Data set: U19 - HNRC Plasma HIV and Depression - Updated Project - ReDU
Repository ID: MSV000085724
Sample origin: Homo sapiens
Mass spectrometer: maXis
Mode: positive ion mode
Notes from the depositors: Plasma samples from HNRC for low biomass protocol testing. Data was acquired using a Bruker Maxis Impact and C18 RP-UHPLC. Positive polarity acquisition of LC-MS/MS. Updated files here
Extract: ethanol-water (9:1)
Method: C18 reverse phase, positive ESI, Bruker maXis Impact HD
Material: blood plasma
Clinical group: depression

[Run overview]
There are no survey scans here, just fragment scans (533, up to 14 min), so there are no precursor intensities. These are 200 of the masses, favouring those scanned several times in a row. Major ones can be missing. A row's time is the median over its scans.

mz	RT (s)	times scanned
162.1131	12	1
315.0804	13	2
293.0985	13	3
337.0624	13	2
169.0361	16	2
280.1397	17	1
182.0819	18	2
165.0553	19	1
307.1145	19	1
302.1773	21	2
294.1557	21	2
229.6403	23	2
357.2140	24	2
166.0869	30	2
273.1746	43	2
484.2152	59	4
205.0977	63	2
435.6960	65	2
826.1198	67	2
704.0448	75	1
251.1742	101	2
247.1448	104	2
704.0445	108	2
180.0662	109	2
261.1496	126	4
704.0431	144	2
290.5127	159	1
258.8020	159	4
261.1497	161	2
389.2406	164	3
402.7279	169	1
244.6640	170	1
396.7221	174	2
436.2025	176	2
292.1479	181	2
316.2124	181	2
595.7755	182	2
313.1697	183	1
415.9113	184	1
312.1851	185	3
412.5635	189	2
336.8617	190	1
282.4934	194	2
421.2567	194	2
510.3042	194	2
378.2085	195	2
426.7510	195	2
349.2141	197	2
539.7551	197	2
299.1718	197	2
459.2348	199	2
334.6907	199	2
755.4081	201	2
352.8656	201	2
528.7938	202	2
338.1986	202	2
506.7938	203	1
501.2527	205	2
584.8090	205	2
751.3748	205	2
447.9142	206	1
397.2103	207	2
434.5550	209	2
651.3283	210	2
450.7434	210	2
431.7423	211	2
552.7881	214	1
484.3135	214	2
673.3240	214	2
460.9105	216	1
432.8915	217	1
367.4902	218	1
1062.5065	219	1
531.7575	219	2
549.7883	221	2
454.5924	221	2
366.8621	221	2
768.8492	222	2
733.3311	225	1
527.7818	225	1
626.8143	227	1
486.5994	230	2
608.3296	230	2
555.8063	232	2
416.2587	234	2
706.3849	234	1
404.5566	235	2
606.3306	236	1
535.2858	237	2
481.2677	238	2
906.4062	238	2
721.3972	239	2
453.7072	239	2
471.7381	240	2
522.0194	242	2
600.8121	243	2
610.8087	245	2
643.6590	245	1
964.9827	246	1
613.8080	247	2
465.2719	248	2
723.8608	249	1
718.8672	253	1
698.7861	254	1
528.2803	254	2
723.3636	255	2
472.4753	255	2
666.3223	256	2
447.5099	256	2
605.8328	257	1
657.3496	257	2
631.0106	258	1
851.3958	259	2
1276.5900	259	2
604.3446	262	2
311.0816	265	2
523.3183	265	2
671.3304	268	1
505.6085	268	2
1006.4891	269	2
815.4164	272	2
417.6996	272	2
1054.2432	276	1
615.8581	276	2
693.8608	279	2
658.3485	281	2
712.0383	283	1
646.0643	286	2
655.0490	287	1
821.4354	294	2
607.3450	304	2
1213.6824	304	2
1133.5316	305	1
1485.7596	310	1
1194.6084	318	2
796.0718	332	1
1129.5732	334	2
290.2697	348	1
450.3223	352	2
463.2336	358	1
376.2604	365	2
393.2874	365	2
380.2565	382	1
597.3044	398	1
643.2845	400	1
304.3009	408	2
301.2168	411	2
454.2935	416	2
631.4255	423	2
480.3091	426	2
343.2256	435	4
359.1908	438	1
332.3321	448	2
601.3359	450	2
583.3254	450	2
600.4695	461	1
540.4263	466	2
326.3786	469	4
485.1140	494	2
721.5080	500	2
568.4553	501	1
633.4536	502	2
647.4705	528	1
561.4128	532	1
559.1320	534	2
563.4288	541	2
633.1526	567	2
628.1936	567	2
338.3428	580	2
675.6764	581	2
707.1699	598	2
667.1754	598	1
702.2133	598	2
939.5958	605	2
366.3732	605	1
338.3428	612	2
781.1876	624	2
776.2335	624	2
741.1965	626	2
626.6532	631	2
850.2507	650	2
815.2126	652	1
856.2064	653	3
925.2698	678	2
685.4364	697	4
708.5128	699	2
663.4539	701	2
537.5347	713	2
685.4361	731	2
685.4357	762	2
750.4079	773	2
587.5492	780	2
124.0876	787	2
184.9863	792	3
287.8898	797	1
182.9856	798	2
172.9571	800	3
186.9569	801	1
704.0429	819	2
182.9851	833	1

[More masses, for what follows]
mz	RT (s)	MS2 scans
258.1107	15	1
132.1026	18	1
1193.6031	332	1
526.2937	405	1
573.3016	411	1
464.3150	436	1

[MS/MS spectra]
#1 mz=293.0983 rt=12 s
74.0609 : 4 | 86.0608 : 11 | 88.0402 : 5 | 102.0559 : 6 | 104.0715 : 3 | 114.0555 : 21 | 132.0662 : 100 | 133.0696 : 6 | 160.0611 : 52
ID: [M+H]+, C10H16N2O8, O=C(O)CN(CCN(CC(=O)O)CC(=O)O)CC(=O)O, EDTA [level 2]. (Carboxylic acids and derivatives).
Fragment ions: 74.0609 C3H8NO+ | 86.0608 C4H8NO+ | 88.0402 C3H6NO2+ | 102.0559 C4H8NO2+ | 104.0715 C4H10NO2+ | 114.0555 C5H8NO2+ | 132.0662 C5H10NO3+ | 160.0611 C6H10NO4+ from *CCN(CC(=O)O)CC(=O)O

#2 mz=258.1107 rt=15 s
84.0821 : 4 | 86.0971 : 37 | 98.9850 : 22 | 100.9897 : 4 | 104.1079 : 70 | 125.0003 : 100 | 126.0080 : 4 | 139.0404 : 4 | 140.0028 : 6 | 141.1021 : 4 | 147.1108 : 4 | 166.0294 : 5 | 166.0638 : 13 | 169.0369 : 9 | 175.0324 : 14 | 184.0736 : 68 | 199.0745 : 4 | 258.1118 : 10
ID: Formula C8H20NO6P, ion [M+H]+. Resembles Glycero-3-phosphocholine (C[N+](C)(C)CCOP(=O)([O-])OCC(O)CO) but not peak for peak; possibly an isomer. Ambiguous: LPE O-3:0 (CCCOCC(O)COP(=O)(O)OCCN) fits too.
Fragment ions: 86.0971 C5H12N+ | 98.9850 H4O4P+ | 104.1079 C5H14NO+ | 125.0003 C2H6O4P+ | 166.0638 C5H13NO3P+ (loss of C3H8O3) | 184.0736 C5H15NO4P+ (loss of C3H6O2) | 258.1118 C8H21NO6P+ precursor

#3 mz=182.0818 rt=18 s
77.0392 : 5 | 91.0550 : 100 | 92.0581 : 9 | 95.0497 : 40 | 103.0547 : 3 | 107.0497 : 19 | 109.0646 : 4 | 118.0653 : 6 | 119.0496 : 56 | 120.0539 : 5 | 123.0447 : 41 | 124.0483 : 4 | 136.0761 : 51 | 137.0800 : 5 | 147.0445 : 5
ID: [M+H]+, C9H11NO3, NC(Cc1ccc(O)cc1)C(=O)O, Tyrosine [level 2].
Fragment ions: 77.0392 C6H5+ phenyl | 91.0550 C7H7+ benzyl/tropylium | 95.0497 C6H7O+ from *c1ccc(O)cc1 | 103.0547 C8H7+ (loss of CH5NO3) | 107.0497 C7H7O+ hydroxybenzyl | 109.0646 C7H9O+ from *Cc1ccc(O)cc1 | 118.0653 C8H8N+ (loss of CH2O2 + H2O) | 119.0496 C8H7O+ (loss of CH5NO2) | 123.0447 C7H7O2+ (loss of C2H5NO) | 136.0761 C8H10NO+ tyrosine immonium | 147.0445 C9H7O2+ (loss of H2O + NH3)

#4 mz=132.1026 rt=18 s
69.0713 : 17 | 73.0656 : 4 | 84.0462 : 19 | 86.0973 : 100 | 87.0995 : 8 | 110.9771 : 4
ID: [M+H]+ of C6H13NO2; probably Isoleucine, CCC(C)C(N)C(=O)O or a near isomer. Likely class: Carboxylic acids and derivatives. This scan alone may not settle the call.
Fragment ions: 73.0656 C4H9O+ (loss of C2H5NO) | 86.0973 C5H12N+ (loss of CH2O2)

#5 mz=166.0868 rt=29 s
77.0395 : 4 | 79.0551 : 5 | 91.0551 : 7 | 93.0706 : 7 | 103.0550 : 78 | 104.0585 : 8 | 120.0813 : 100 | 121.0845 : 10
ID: C9H11NO2, seen as [M+H]+. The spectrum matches Phenylalanine, NC(Cc1ccccc1)C(=O)O (MSI level 2). (Organic acids and derivatives > Carboxylic acids and derivatives).
Fragment ions: 79.0551 C6H7+ from *c1ccccc1 | 91.0551 C7H7+ benzyl/tropylium | 93.0706 C7H9+ from *Cc1ccccc1 | 103.0550 C8H7+ (loss of CH5NO2) | 120.0813 C8H10N+ phenylalanine immonium

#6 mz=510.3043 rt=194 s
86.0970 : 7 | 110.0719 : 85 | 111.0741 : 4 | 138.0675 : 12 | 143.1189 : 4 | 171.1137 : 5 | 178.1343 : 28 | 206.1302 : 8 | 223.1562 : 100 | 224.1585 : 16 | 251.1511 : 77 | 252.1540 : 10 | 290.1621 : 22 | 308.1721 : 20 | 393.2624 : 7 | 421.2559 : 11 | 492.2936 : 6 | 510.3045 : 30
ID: Tentatively CC(C)CC(NC(=O)CNC(=O)C(CC(C)C)NC(=O)C(N)Cc1cnc[nH]1)C(=O)NC(C)C(=O)O or a related isomer (C23H39N7O6, [M+H]+). Likely class: Polypeptides.
Possible structures for C23H39N7O6 [M+H]+ (probability): 0.32 CC(C)CC(NC(=O)CNC(=O)C(CC(C)C)NC(=O)C(N)Cc1cnc[nH]1)C(=O)NC(C)C(=O)O | 0.03 CCC(C)C(NC(=O)C(N)Cc1cnc[nH]1)C(=O)NCC(=O)NC(CC(C)C)C(=O)NC(C)C(=O)O (in silico) | 0.65 not listed
Fragment ions: 86.0970 C5H12N+ | 110.0719 C5H8N3+ | 138.0675 C6H8N3O+ | 143.1189 C7H15N2O+ | 171.1137 C8H15N2O2+ | 178.1343 C10H16N3+ | 206.1302 C11H16N3O+ | 308.1721 C14H22N5O3+ | 393.2624 C19H33N6O3+ | 421.2559 C20H33N6O4+ (loss of C3H7NO2) | 492.2936 C23H38N7O5+ (loss of H2O) | 510.3045 C23H40N7O6+ precursor

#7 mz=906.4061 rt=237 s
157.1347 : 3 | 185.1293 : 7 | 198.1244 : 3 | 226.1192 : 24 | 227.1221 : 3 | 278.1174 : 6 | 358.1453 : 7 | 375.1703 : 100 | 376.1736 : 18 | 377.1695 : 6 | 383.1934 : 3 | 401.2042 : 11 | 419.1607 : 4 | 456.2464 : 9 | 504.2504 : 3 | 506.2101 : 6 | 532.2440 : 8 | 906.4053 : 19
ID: Tentatively CSCCC(NC(=O)C(CCC(N)=O)NC(=O)C1CCCN1C(=O)C(CCSC)NC(=O)C(CC(=O)O)NC(=O)C(NC(=O)C(CC(C)C)NC(=O)C(C)N)C(C)O)C(=O)O or a related isomer (C37H63N9O13S2, [M+H]+).
Possible structures for C37H63N9O13S2 [M+H]+ (probability): 0.40 CSCCC(NC(=O)C(CCC(N)=O)NC(=O)C1CCCN1C(=O)C(CCSC)NC(=O)C(CC(=O)O)NC(=O)C(NC(=O)C(CC(C)C)NC(=O)C(C)N)C(C)O)C(=O)O | 0.03 CSCCC(NC(=O)C(CCC(N)=O)NC(=O)C1CCCN1C(=O)C(CCSC)NC(=O)C(CC(=O)O)NC(=O)C(NC(=O)C(C)NC(=O)C(N)CC(C)C)C(C)O)C(=O)O (in silico) | 0.57 not listed
Fragment ions: 185.1293 C9H17N2O2+ | 226.1192 C10H16N3O3+ | 906.4053 C37H64N9O13S2+ precursor

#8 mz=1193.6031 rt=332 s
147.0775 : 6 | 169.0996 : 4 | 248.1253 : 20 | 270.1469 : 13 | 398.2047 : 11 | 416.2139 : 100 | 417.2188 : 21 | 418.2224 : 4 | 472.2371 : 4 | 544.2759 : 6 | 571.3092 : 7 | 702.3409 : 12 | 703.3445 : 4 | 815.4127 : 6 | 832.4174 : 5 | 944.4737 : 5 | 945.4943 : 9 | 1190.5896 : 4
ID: Tentatively the lipid LPI 18:2 (C27H49O12P, [2M+H]+). Another ion of the same compound would help confirm this.
Fragment ions: 169.0996 C6H18O3P+ | 270.1469 C14H22O5+•

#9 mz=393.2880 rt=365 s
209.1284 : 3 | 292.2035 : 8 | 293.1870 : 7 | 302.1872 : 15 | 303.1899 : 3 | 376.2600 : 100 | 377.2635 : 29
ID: Tentatively CC(C)(C)C(=O)Nc1cc(NC(=O)C(C)(C)C)cc(NC(=O)C(C)(C)C)c1 (C21H33N3O3, [M+NH4]+). Likely class: Benzene and substituted derivatives.
Possible structures for C21H33N3O3 [M+NH4]+ (probability): 0.67 CC(C)(C)C(=O)Nc1cc(NC(=O)C(C)(C)C)cc(NC(=O)C(C)(C)C)c1 | 0.05 N-[3,5-bis(2-methylbutanoylamino)phenyl]-2-methylbutanamide, CCC(C)C(=O)Nc1cc(NC(=O)C(C)CC)cc(NC(=O)C(C)CC)c1 | 0.28 not listed
Fragment ions: 292.2035 C16H26N3O2+ | 293.1870 C16H25N2O3+ | 376.2600 C21H34N3O3+ (loss of NH3)

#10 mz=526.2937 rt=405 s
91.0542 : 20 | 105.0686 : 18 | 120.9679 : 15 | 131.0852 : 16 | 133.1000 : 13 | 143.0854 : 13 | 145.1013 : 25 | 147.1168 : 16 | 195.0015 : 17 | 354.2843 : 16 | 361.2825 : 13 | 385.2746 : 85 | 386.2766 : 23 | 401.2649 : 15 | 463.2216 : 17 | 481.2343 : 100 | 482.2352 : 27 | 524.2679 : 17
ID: LPE 22:6, C27H44NO7P, [M+H]+; lysophosphatidylethanolamine by its class-specific fragments.
Fragment ions: 91.0542 C7H7+ | 143.0854 C11H11+ | 145.1013 C11H13+ | 147.1168 C11H15+

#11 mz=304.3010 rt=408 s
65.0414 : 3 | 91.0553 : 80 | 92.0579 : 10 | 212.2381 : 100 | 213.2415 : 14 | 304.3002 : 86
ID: [M]+ of C21H38N: Benzododecinium, CCCCCCCCCCCC[N+](C)(C)Cc1ccccc1, or an isomer much like it.
Fragment ions: 91.0553 C7H7+ | 212.2381 C14H30N+ (loss of C7H8) | 304.3002 C21H38N+ precursor

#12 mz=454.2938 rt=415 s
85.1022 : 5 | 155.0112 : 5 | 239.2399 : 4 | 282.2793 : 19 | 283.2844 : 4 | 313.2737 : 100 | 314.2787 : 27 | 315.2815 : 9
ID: lysophosphatidylethanolamine; LPE 16:0; C21H44NO7P; [M+H]+.
Fragment ions: 85.1022 C6H13+ | 155.0112 C3H8O5P+ | 282.2793 C18H36NO+ | 313.2737 C19H37O3+

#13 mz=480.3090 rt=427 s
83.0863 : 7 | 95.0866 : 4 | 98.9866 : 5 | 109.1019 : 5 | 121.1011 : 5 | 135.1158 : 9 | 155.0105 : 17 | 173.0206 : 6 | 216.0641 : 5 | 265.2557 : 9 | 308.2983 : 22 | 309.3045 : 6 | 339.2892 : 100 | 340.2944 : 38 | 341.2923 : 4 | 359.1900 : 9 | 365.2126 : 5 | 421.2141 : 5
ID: LPE 18:1, C23H46NO7P, [M+H]+; lysophosphatidylethanolamine by its class-specific fragments. Double-bond position and branching are not determined.
Fragment ions: 83.0863 C6H11+ | 95.0866 C7H11+ | 109.1019 C8H13+ | 121.1011 C9H13+ | 155.0105 C3H8O5P+ | 216.0641 C5H15NO6P+ | 308.2983 C20H38NO+

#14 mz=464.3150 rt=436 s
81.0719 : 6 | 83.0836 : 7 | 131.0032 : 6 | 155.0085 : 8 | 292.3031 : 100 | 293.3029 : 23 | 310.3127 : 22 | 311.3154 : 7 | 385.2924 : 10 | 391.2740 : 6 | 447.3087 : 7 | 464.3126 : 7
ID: Likely the lipid LPE O-18:2 (C23H46NO6P, [M+H]+). This scan alone may not settle the call.
Fragment ions: 292.3031 C20H38N+ | 310.3127 C20H40NO+ | 464.3126 C23H47NO6P+ precursor

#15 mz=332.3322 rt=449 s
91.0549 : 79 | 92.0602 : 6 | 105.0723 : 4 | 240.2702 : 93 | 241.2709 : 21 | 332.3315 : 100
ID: [M]+ of C23H42N: Benzyl-dimethyl-tetradecylammonium, CCCCCCCCCCCCCC[N+](C)(C)Cc1ccccc1, or an isomer much like it. Likely class: Benzene and substituted derivatives.
Fragment ions: 91.0549 C7H7+ | 240.2702 C16H34N+ (loss of C7H8) | 332.3315 C23H42N+ precursor

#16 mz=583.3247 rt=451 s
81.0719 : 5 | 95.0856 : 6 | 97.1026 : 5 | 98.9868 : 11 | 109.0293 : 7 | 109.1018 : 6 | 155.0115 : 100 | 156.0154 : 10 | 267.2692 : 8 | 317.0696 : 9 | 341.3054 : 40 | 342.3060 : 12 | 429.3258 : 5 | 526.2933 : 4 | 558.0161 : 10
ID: Likely the lipid LPI 18:0 (C27H53O12P, [M+H-H2O]+).
Fragment ions: 95.0856 C7H11+ | 97.1026 C7H13+ | 109.0293 C6H5O2+ | 109.1018 C8H13+ | 155.0115 C3H8O5P+ | 267.2692 C18H35O+ | 341.3054 C21H41O3+ | 429.3258 C24H45O6+

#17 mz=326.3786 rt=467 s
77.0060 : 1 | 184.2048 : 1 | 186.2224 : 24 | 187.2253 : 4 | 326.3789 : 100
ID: [M]+ of C22H48N: Didecyl-dimethylammonium, CCCCCCCCCC[N+](C)(C)CCCCCCCCCC, or an isomer much like it.
Fragment ions: 186.2224 C12H28N+ | 326.3789 C22H48N+ precursor

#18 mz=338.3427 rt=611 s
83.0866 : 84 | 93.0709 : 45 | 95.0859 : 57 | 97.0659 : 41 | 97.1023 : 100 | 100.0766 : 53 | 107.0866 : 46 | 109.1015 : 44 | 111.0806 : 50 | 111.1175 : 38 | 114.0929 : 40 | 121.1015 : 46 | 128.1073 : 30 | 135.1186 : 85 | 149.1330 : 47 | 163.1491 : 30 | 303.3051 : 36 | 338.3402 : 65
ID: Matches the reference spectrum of FA 22:1 amide: C22H43NO, ion [M+H]+. Compound class: fatty acid amide.
Fragment ions: 83.0866 C6H11+ | 93.0709 C7H9+ | 95.0859 C7H11+ | 97.0659 C6H9O+ | 97.1023 C7H13+ | 100.0766 C5H10NO+ | 107.0866 C8H11+ | 109.1015 C8H13+ | 111.0806 C7H11O+ | 111.1175 C8H15+ | 114.0929 C6H12NO+ | 121.1015 C9H13+ | 128.1073 C7H14NO+ | 135.1186 C10H15+ | 149.1330 C11H17+ | 163.1491 C12H19+ | 303.3051 C22H39+ (loss of H2O + NH3) | 338.3402 C22H44NO+ precursor

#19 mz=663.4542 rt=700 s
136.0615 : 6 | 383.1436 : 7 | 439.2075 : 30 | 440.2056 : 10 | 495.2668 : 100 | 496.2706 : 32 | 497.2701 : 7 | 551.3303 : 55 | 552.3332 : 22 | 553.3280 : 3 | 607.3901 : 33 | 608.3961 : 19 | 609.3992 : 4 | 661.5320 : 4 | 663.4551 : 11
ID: [M+H]+, C42H63O4P, O=P(Oc1ccc(C(C)(C)C)cc1C(C)(C)C)(Oc1ccc(C(C)(C)C)cc1C(C)(C)C)Oc1ccc(C(C)(C)C)cc1C(C)(C)C, Tris(2,4-di-tert-butylphenyl)phosphate [level 2]. Compound class: Organic acids and derivatives / Organic phosphoric acids and derivatives.
Fragment ions: 383.1436 C22H24O4P+ | 439.2075 C26H32O4P+ | 495.2668 C30H40O4P+ | 551.3303 C34H48O4P+ | 663.4551 C42H64O4P+ precursor

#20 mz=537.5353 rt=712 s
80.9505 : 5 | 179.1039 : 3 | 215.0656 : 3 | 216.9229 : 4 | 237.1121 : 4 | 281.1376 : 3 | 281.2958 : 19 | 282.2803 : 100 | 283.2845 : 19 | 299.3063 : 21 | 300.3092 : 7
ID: Tentatively N-[2-(hexadecanoylamino)ethyl]hexadecanamide, CCCCCCCCCCCCCCCC(=O)NCCNC(=O)CCCCCCCCCCCCCCC or a related isomer (C34H68N2O2, [M+H]+). Likely class: Fatty Acyls.
Fragment ions: 281.2958 C18H37N2+ | 282.2803 C18H36NO+ | 299.3063 C18H39N2O+

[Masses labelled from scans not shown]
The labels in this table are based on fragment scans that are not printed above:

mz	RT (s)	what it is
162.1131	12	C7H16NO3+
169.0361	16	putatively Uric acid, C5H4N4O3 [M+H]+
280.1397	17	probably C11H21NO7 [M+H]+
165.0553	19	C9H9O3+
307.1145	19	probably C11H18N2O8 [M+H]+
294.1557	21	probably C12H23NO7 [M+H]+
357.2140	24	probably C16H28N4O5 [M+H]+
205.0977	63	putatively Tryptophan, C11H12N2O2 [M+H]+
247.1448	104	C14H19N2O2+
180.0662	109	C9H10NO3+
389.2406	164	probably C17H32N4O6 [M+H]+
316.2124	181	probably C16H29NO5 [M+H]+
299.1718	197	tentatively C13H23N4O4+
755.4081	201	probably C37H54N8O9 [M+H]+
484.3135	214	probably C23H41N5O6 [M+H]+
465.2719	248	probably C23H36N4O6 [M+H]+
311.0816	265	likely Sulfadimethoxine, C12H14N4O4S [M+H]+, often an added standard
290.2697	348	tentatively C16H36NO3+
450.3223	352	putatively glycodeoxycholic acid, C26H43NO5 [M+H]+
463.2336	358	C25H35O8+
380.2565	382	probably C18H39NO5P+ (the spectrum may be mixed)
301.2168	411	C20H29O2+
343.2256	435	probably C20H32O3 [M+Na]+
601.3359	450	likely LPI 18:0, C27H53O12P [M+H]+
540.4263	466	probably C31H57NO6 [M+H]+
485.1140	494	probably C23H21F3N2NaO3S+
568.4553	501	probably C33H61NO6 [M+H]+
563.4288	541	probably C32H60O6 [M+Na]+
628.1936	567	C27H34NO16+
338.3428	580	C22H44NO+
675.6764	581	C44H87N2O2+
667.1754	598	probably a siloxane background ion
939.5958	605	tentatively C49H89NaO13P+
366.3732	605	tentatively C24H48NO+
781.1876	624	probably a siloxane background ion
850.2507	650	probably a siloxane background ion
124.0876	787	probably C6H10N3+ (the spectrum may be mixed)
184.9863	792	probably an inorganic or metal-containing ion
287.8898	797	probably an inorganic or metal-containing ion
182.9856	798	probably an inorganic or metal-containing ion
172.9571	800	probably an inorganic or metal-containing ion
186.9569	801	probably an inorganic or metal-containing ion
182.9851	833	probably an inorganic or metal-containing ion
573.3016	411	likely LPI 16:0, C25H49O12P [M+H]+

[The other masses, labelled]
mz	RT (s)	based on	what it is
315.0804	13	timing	probably [M+Na]+ of the molecule that gives 293.0985 (putatively EDTA), usually a lab contaminant
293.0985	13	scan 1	putatively EDTA, C10H16N2O8 [M+H]+, usually a lab contaminant
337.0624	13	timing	probably [M+2Na-H]+ of the molecule that gives 293.0985 (putatively EDTA), usually a lab contaminant
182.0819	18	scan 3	putatively Tyrosine, C9H11NO3 [M+H]+
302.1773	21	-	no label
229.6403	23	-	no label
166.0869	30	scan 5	putatively Phenylalanine, C9H11NO2 [M+H]+
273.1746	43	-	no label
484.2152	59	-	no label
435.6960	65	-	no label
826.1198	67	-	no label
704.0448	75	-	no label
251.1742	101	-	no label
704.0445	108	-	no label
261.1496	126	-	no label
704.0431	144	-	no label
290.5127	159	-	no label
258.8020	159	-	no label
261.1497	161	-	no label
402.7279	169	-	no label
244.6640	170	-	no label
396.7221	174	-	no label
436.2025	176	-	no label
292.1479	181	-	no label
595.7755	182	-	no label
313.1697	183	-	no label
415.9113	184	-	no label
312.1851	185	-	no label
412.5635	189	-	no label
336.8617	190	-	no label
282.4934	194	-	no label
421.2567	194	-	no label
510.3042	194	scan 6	tentatively CC(C)CC(NC(=O)CNC(=O)C(CC(C)C)NC(=O)C(N)Cc1cnc[nH]1)C(=O)NC(C)C(=O)O or an isomer, C23H39N7O6 [M+H]+
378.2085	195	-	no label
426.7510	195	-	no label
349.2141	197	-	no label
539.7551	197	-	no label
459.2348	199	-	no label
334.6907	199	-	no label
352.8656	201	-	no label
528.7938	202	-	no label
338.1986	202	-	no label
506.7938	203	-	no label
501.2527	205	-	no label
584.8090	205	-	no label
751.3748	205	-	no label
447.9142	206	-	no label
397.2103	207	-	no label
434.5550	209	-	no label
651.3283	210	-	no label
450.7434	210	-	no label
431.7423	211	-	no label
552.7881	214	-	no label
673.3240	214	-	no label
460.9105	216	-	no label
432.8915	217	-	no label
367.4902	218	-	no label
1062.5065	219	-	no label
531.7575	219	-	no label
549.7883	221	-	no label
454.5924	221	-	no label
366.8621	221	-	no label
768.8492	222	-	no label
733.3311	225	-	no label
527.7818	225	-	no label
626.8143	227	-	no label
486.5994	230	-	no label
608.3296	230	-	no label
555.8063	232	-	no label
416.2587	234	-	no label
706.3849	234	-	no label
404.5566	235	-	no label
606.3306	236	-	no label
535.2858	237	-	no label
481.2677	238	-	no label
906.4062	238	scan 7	tentatively CSCCC(NC(=O)C(CCC(N)=O)NC(=O)C1CCCN1C(=O)C(CCSC)NC(=O)C(CC(=O)O)NC(=O)C(NC(=O)C(CC(C)C)NC(=O)C(C)N)C(C)O)C(=O)O or an isomer, C37H63N9O13S2 [M+H]+
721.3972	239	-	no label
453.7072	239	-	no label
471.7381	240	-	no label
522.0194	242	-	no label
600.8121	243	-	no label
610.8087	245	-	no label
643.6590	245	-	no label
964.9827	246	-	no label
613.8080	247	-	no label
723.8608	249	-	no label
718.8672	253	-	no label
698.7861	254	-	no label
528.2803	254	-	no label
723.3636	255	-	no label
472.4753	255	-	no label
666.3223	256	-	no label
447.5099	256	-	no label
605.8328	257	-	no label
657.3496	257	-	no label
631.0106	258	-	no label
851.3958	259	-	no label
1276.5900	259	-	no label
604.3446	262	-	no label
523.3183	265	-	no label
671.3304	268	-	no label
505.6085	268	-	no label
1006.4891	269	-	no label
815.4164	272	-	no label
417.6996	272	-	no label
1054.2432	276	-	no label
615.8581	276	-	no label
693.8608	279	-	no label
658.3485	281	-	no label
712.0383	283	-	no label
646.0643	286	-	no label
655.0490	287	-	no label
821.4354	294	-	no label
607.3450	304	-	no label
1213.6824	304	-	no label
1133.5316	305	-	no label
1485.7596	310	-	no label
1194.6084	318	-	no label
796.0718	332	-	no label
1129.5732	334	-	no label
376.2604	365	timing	probably [M+H]+ of the molecule that gives 393.2874 (C21H33N3O3), usually a lab contaminant
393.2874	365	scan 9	tentatively CC(C)(C)C(=O)Nc1cc(NC(=O)C(C)(C)C)cc(NC(=O)C(C)(C)C)c1, C21H33N3O3 [M+NH4]+, usually a lab contaminant
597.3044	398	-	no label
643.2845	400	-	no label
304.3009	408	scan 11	Benzododecinium or an isomer, C21H38N [M]+, usually a lab contaminant
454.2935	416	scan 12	LPE 16:0, C21H44NO7P [M+H]+
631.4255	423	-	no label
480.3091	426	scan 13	LPE 18:1, C23H46NO7P [M+H]+
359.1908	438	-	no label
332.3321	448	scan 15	Benzyl-dimethyl-tetradecylammonium or an isomer, C23H42N [M]+, usually a lab contaminant
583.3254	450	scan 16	likely LPI 18:0, C27H53O12P [M+H-H2O]+
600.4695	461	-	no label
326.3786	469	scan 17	Didecyl-dimethylammonium or an isomer, C22H48N [M]+, usually a lab contaminant
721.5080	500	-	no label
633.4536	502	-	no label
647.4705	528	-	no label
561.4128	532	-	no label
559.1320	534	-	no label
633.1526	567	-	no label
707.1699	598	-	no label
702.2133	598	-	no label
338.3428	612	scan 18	putatively FA 22:1 amide, C22H43NO [M+H]+, usually a lab contaminant
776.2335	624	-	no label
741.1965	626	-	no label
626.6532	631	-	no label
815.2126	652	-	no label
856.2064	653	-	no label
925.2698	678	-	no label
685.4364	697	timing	probably [M+Na]+ of the molecule that gives 663.4539 (putatively Tris(2,4-di-tert-butylphenyl)phosphate), usually a lab contaminant
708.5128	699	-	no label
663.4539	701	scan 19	putatively Tris(2,4-di-tert-butylphenyl)phosphate, C42H63O4P [M+H]+, usually a lab contaminant
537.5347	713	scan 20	tentatively N-[2-(hexadecanoylamino)ethyl]hexadecanamide or an isomer, C34H68N2O2 [M+H]+, usually a lab contaminant
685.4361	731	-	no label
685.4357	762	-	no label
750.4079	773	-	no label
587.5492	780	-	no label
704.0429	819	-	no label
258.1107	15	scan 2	tentatively Glycero-3-phosphocholine or an isomer, C8H20NO6P [M+H]+
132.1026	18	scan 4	likely Isoleucine or an isomer, C6H13NO2 [M+H]+
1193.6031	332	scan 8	tentatively LPI 18:2, C27H49O12P [2M+H]+
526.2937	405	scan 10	LPE 22:6, C27H44NO7P [M+H]+
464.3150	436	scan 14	likely LPE O-18:2, C23H46NO6P [M+H]+

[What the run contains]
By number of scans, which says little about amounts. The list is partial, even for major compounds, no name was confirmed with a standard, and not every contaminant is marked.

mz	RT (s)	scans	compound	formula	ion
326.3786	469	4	Didecyl-dimethylammonium or an isomer, usually a lab contaminant	C22H48N	[M]+
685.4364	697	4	putatively Tris(2,4-di-tert-butylphenyl)phosphate, usually a lab contaminant	C42H63O4P	probably [M+Na]+
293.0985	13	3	putatively EDTA, usually a lab contaminant	C10H16N2O8	[M+H]+
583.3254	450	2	likely LPI 18:0	C27H53O12P	[M+H-H2O]+
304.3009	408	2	Benzododecinium or an isomer, usually a lab contaminant	C21H38N	[M]+
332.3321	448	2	Benzyl-dimethyl-tetradecylammonium or an isomer, usually a lab contaminant	C23H42N	[M]+
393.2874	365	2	tentatively CC(C)(C)C(=O)Nc1cc(NC(=O)C(C)(C)C)cc(NC(=O)C(C)(C)C)c1, usually a lab contaminant	C21H33N3O3	[M+NH4]+
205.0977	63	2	putatively Tryptophan	C11H12N2O2	[M+H]+
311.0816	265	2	likely Sulfadimethoxine, often an added standard	C12H14N4O4S	[M+H]+
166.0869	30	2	putatively Phenylalanine	C9H11NO2	[M+H]+
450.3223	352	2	putatively glycodeoxycholic acid	C26H43NO5	[M+H]+
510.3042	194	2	tentatively CC(C)CC(NC(=O)CNC(=O)C(CC(C)C)NC(=O)C(N)Cc1cnc[nH]1)C(=O)NC(C)C(=O)O or an isomer	C23H39N7O6	[M+H]+
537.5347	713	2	tentatively N-[2-(hexadecanoylamino)ethyl]hexadecanamide or an isomer, usually a lab contaminant	C34H68N2O2	[M+H]+
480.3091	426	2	LPE 18:1	C23H46NO7P	[M+H]+
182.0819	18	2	putatively Tyrosine	C9H11NO3	[M+H]+
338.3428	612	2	putatively FA 22:1 amide, usually a lab contaminant	C22H43NO	[M+H]+
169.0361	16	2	putatively Uric acid	C5H4N4O3	[M+H]+
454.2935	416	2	LPE 16:0	C21H44NO7P	[M+H]+
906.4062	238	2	tentatively CSCCC(NC(=O)C(CCC(N)=O)NC(=O)C1CCCN1C(=O)C(CCSC)NC(=O)C(CC(=O)O)NC(=O)C(NC(=O)C(CC(C)C)NC(=O)C(C)N)C(C)O)C(=O)O or an isomer	C37H63N9O13S2	[M+H]+
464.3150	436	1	likely LPE O-18:2	C23H46NO6P	[M+H]+
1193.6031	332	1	tentatively LPI 18:2	C27H49O12P	[2M+H]+
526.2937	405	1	LPE 22:6	C27H44NO7P	[M+H]+
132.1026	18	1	likely Isoleucine or an isomer	C6H13NO2	[M+H]+
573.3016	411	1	likely LPI 16:0	C25H49O12P	[M+H]+
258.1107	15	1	tentatively Glycero-3-phosphocholine or an isomer	C8H20NO6P	[M+H]+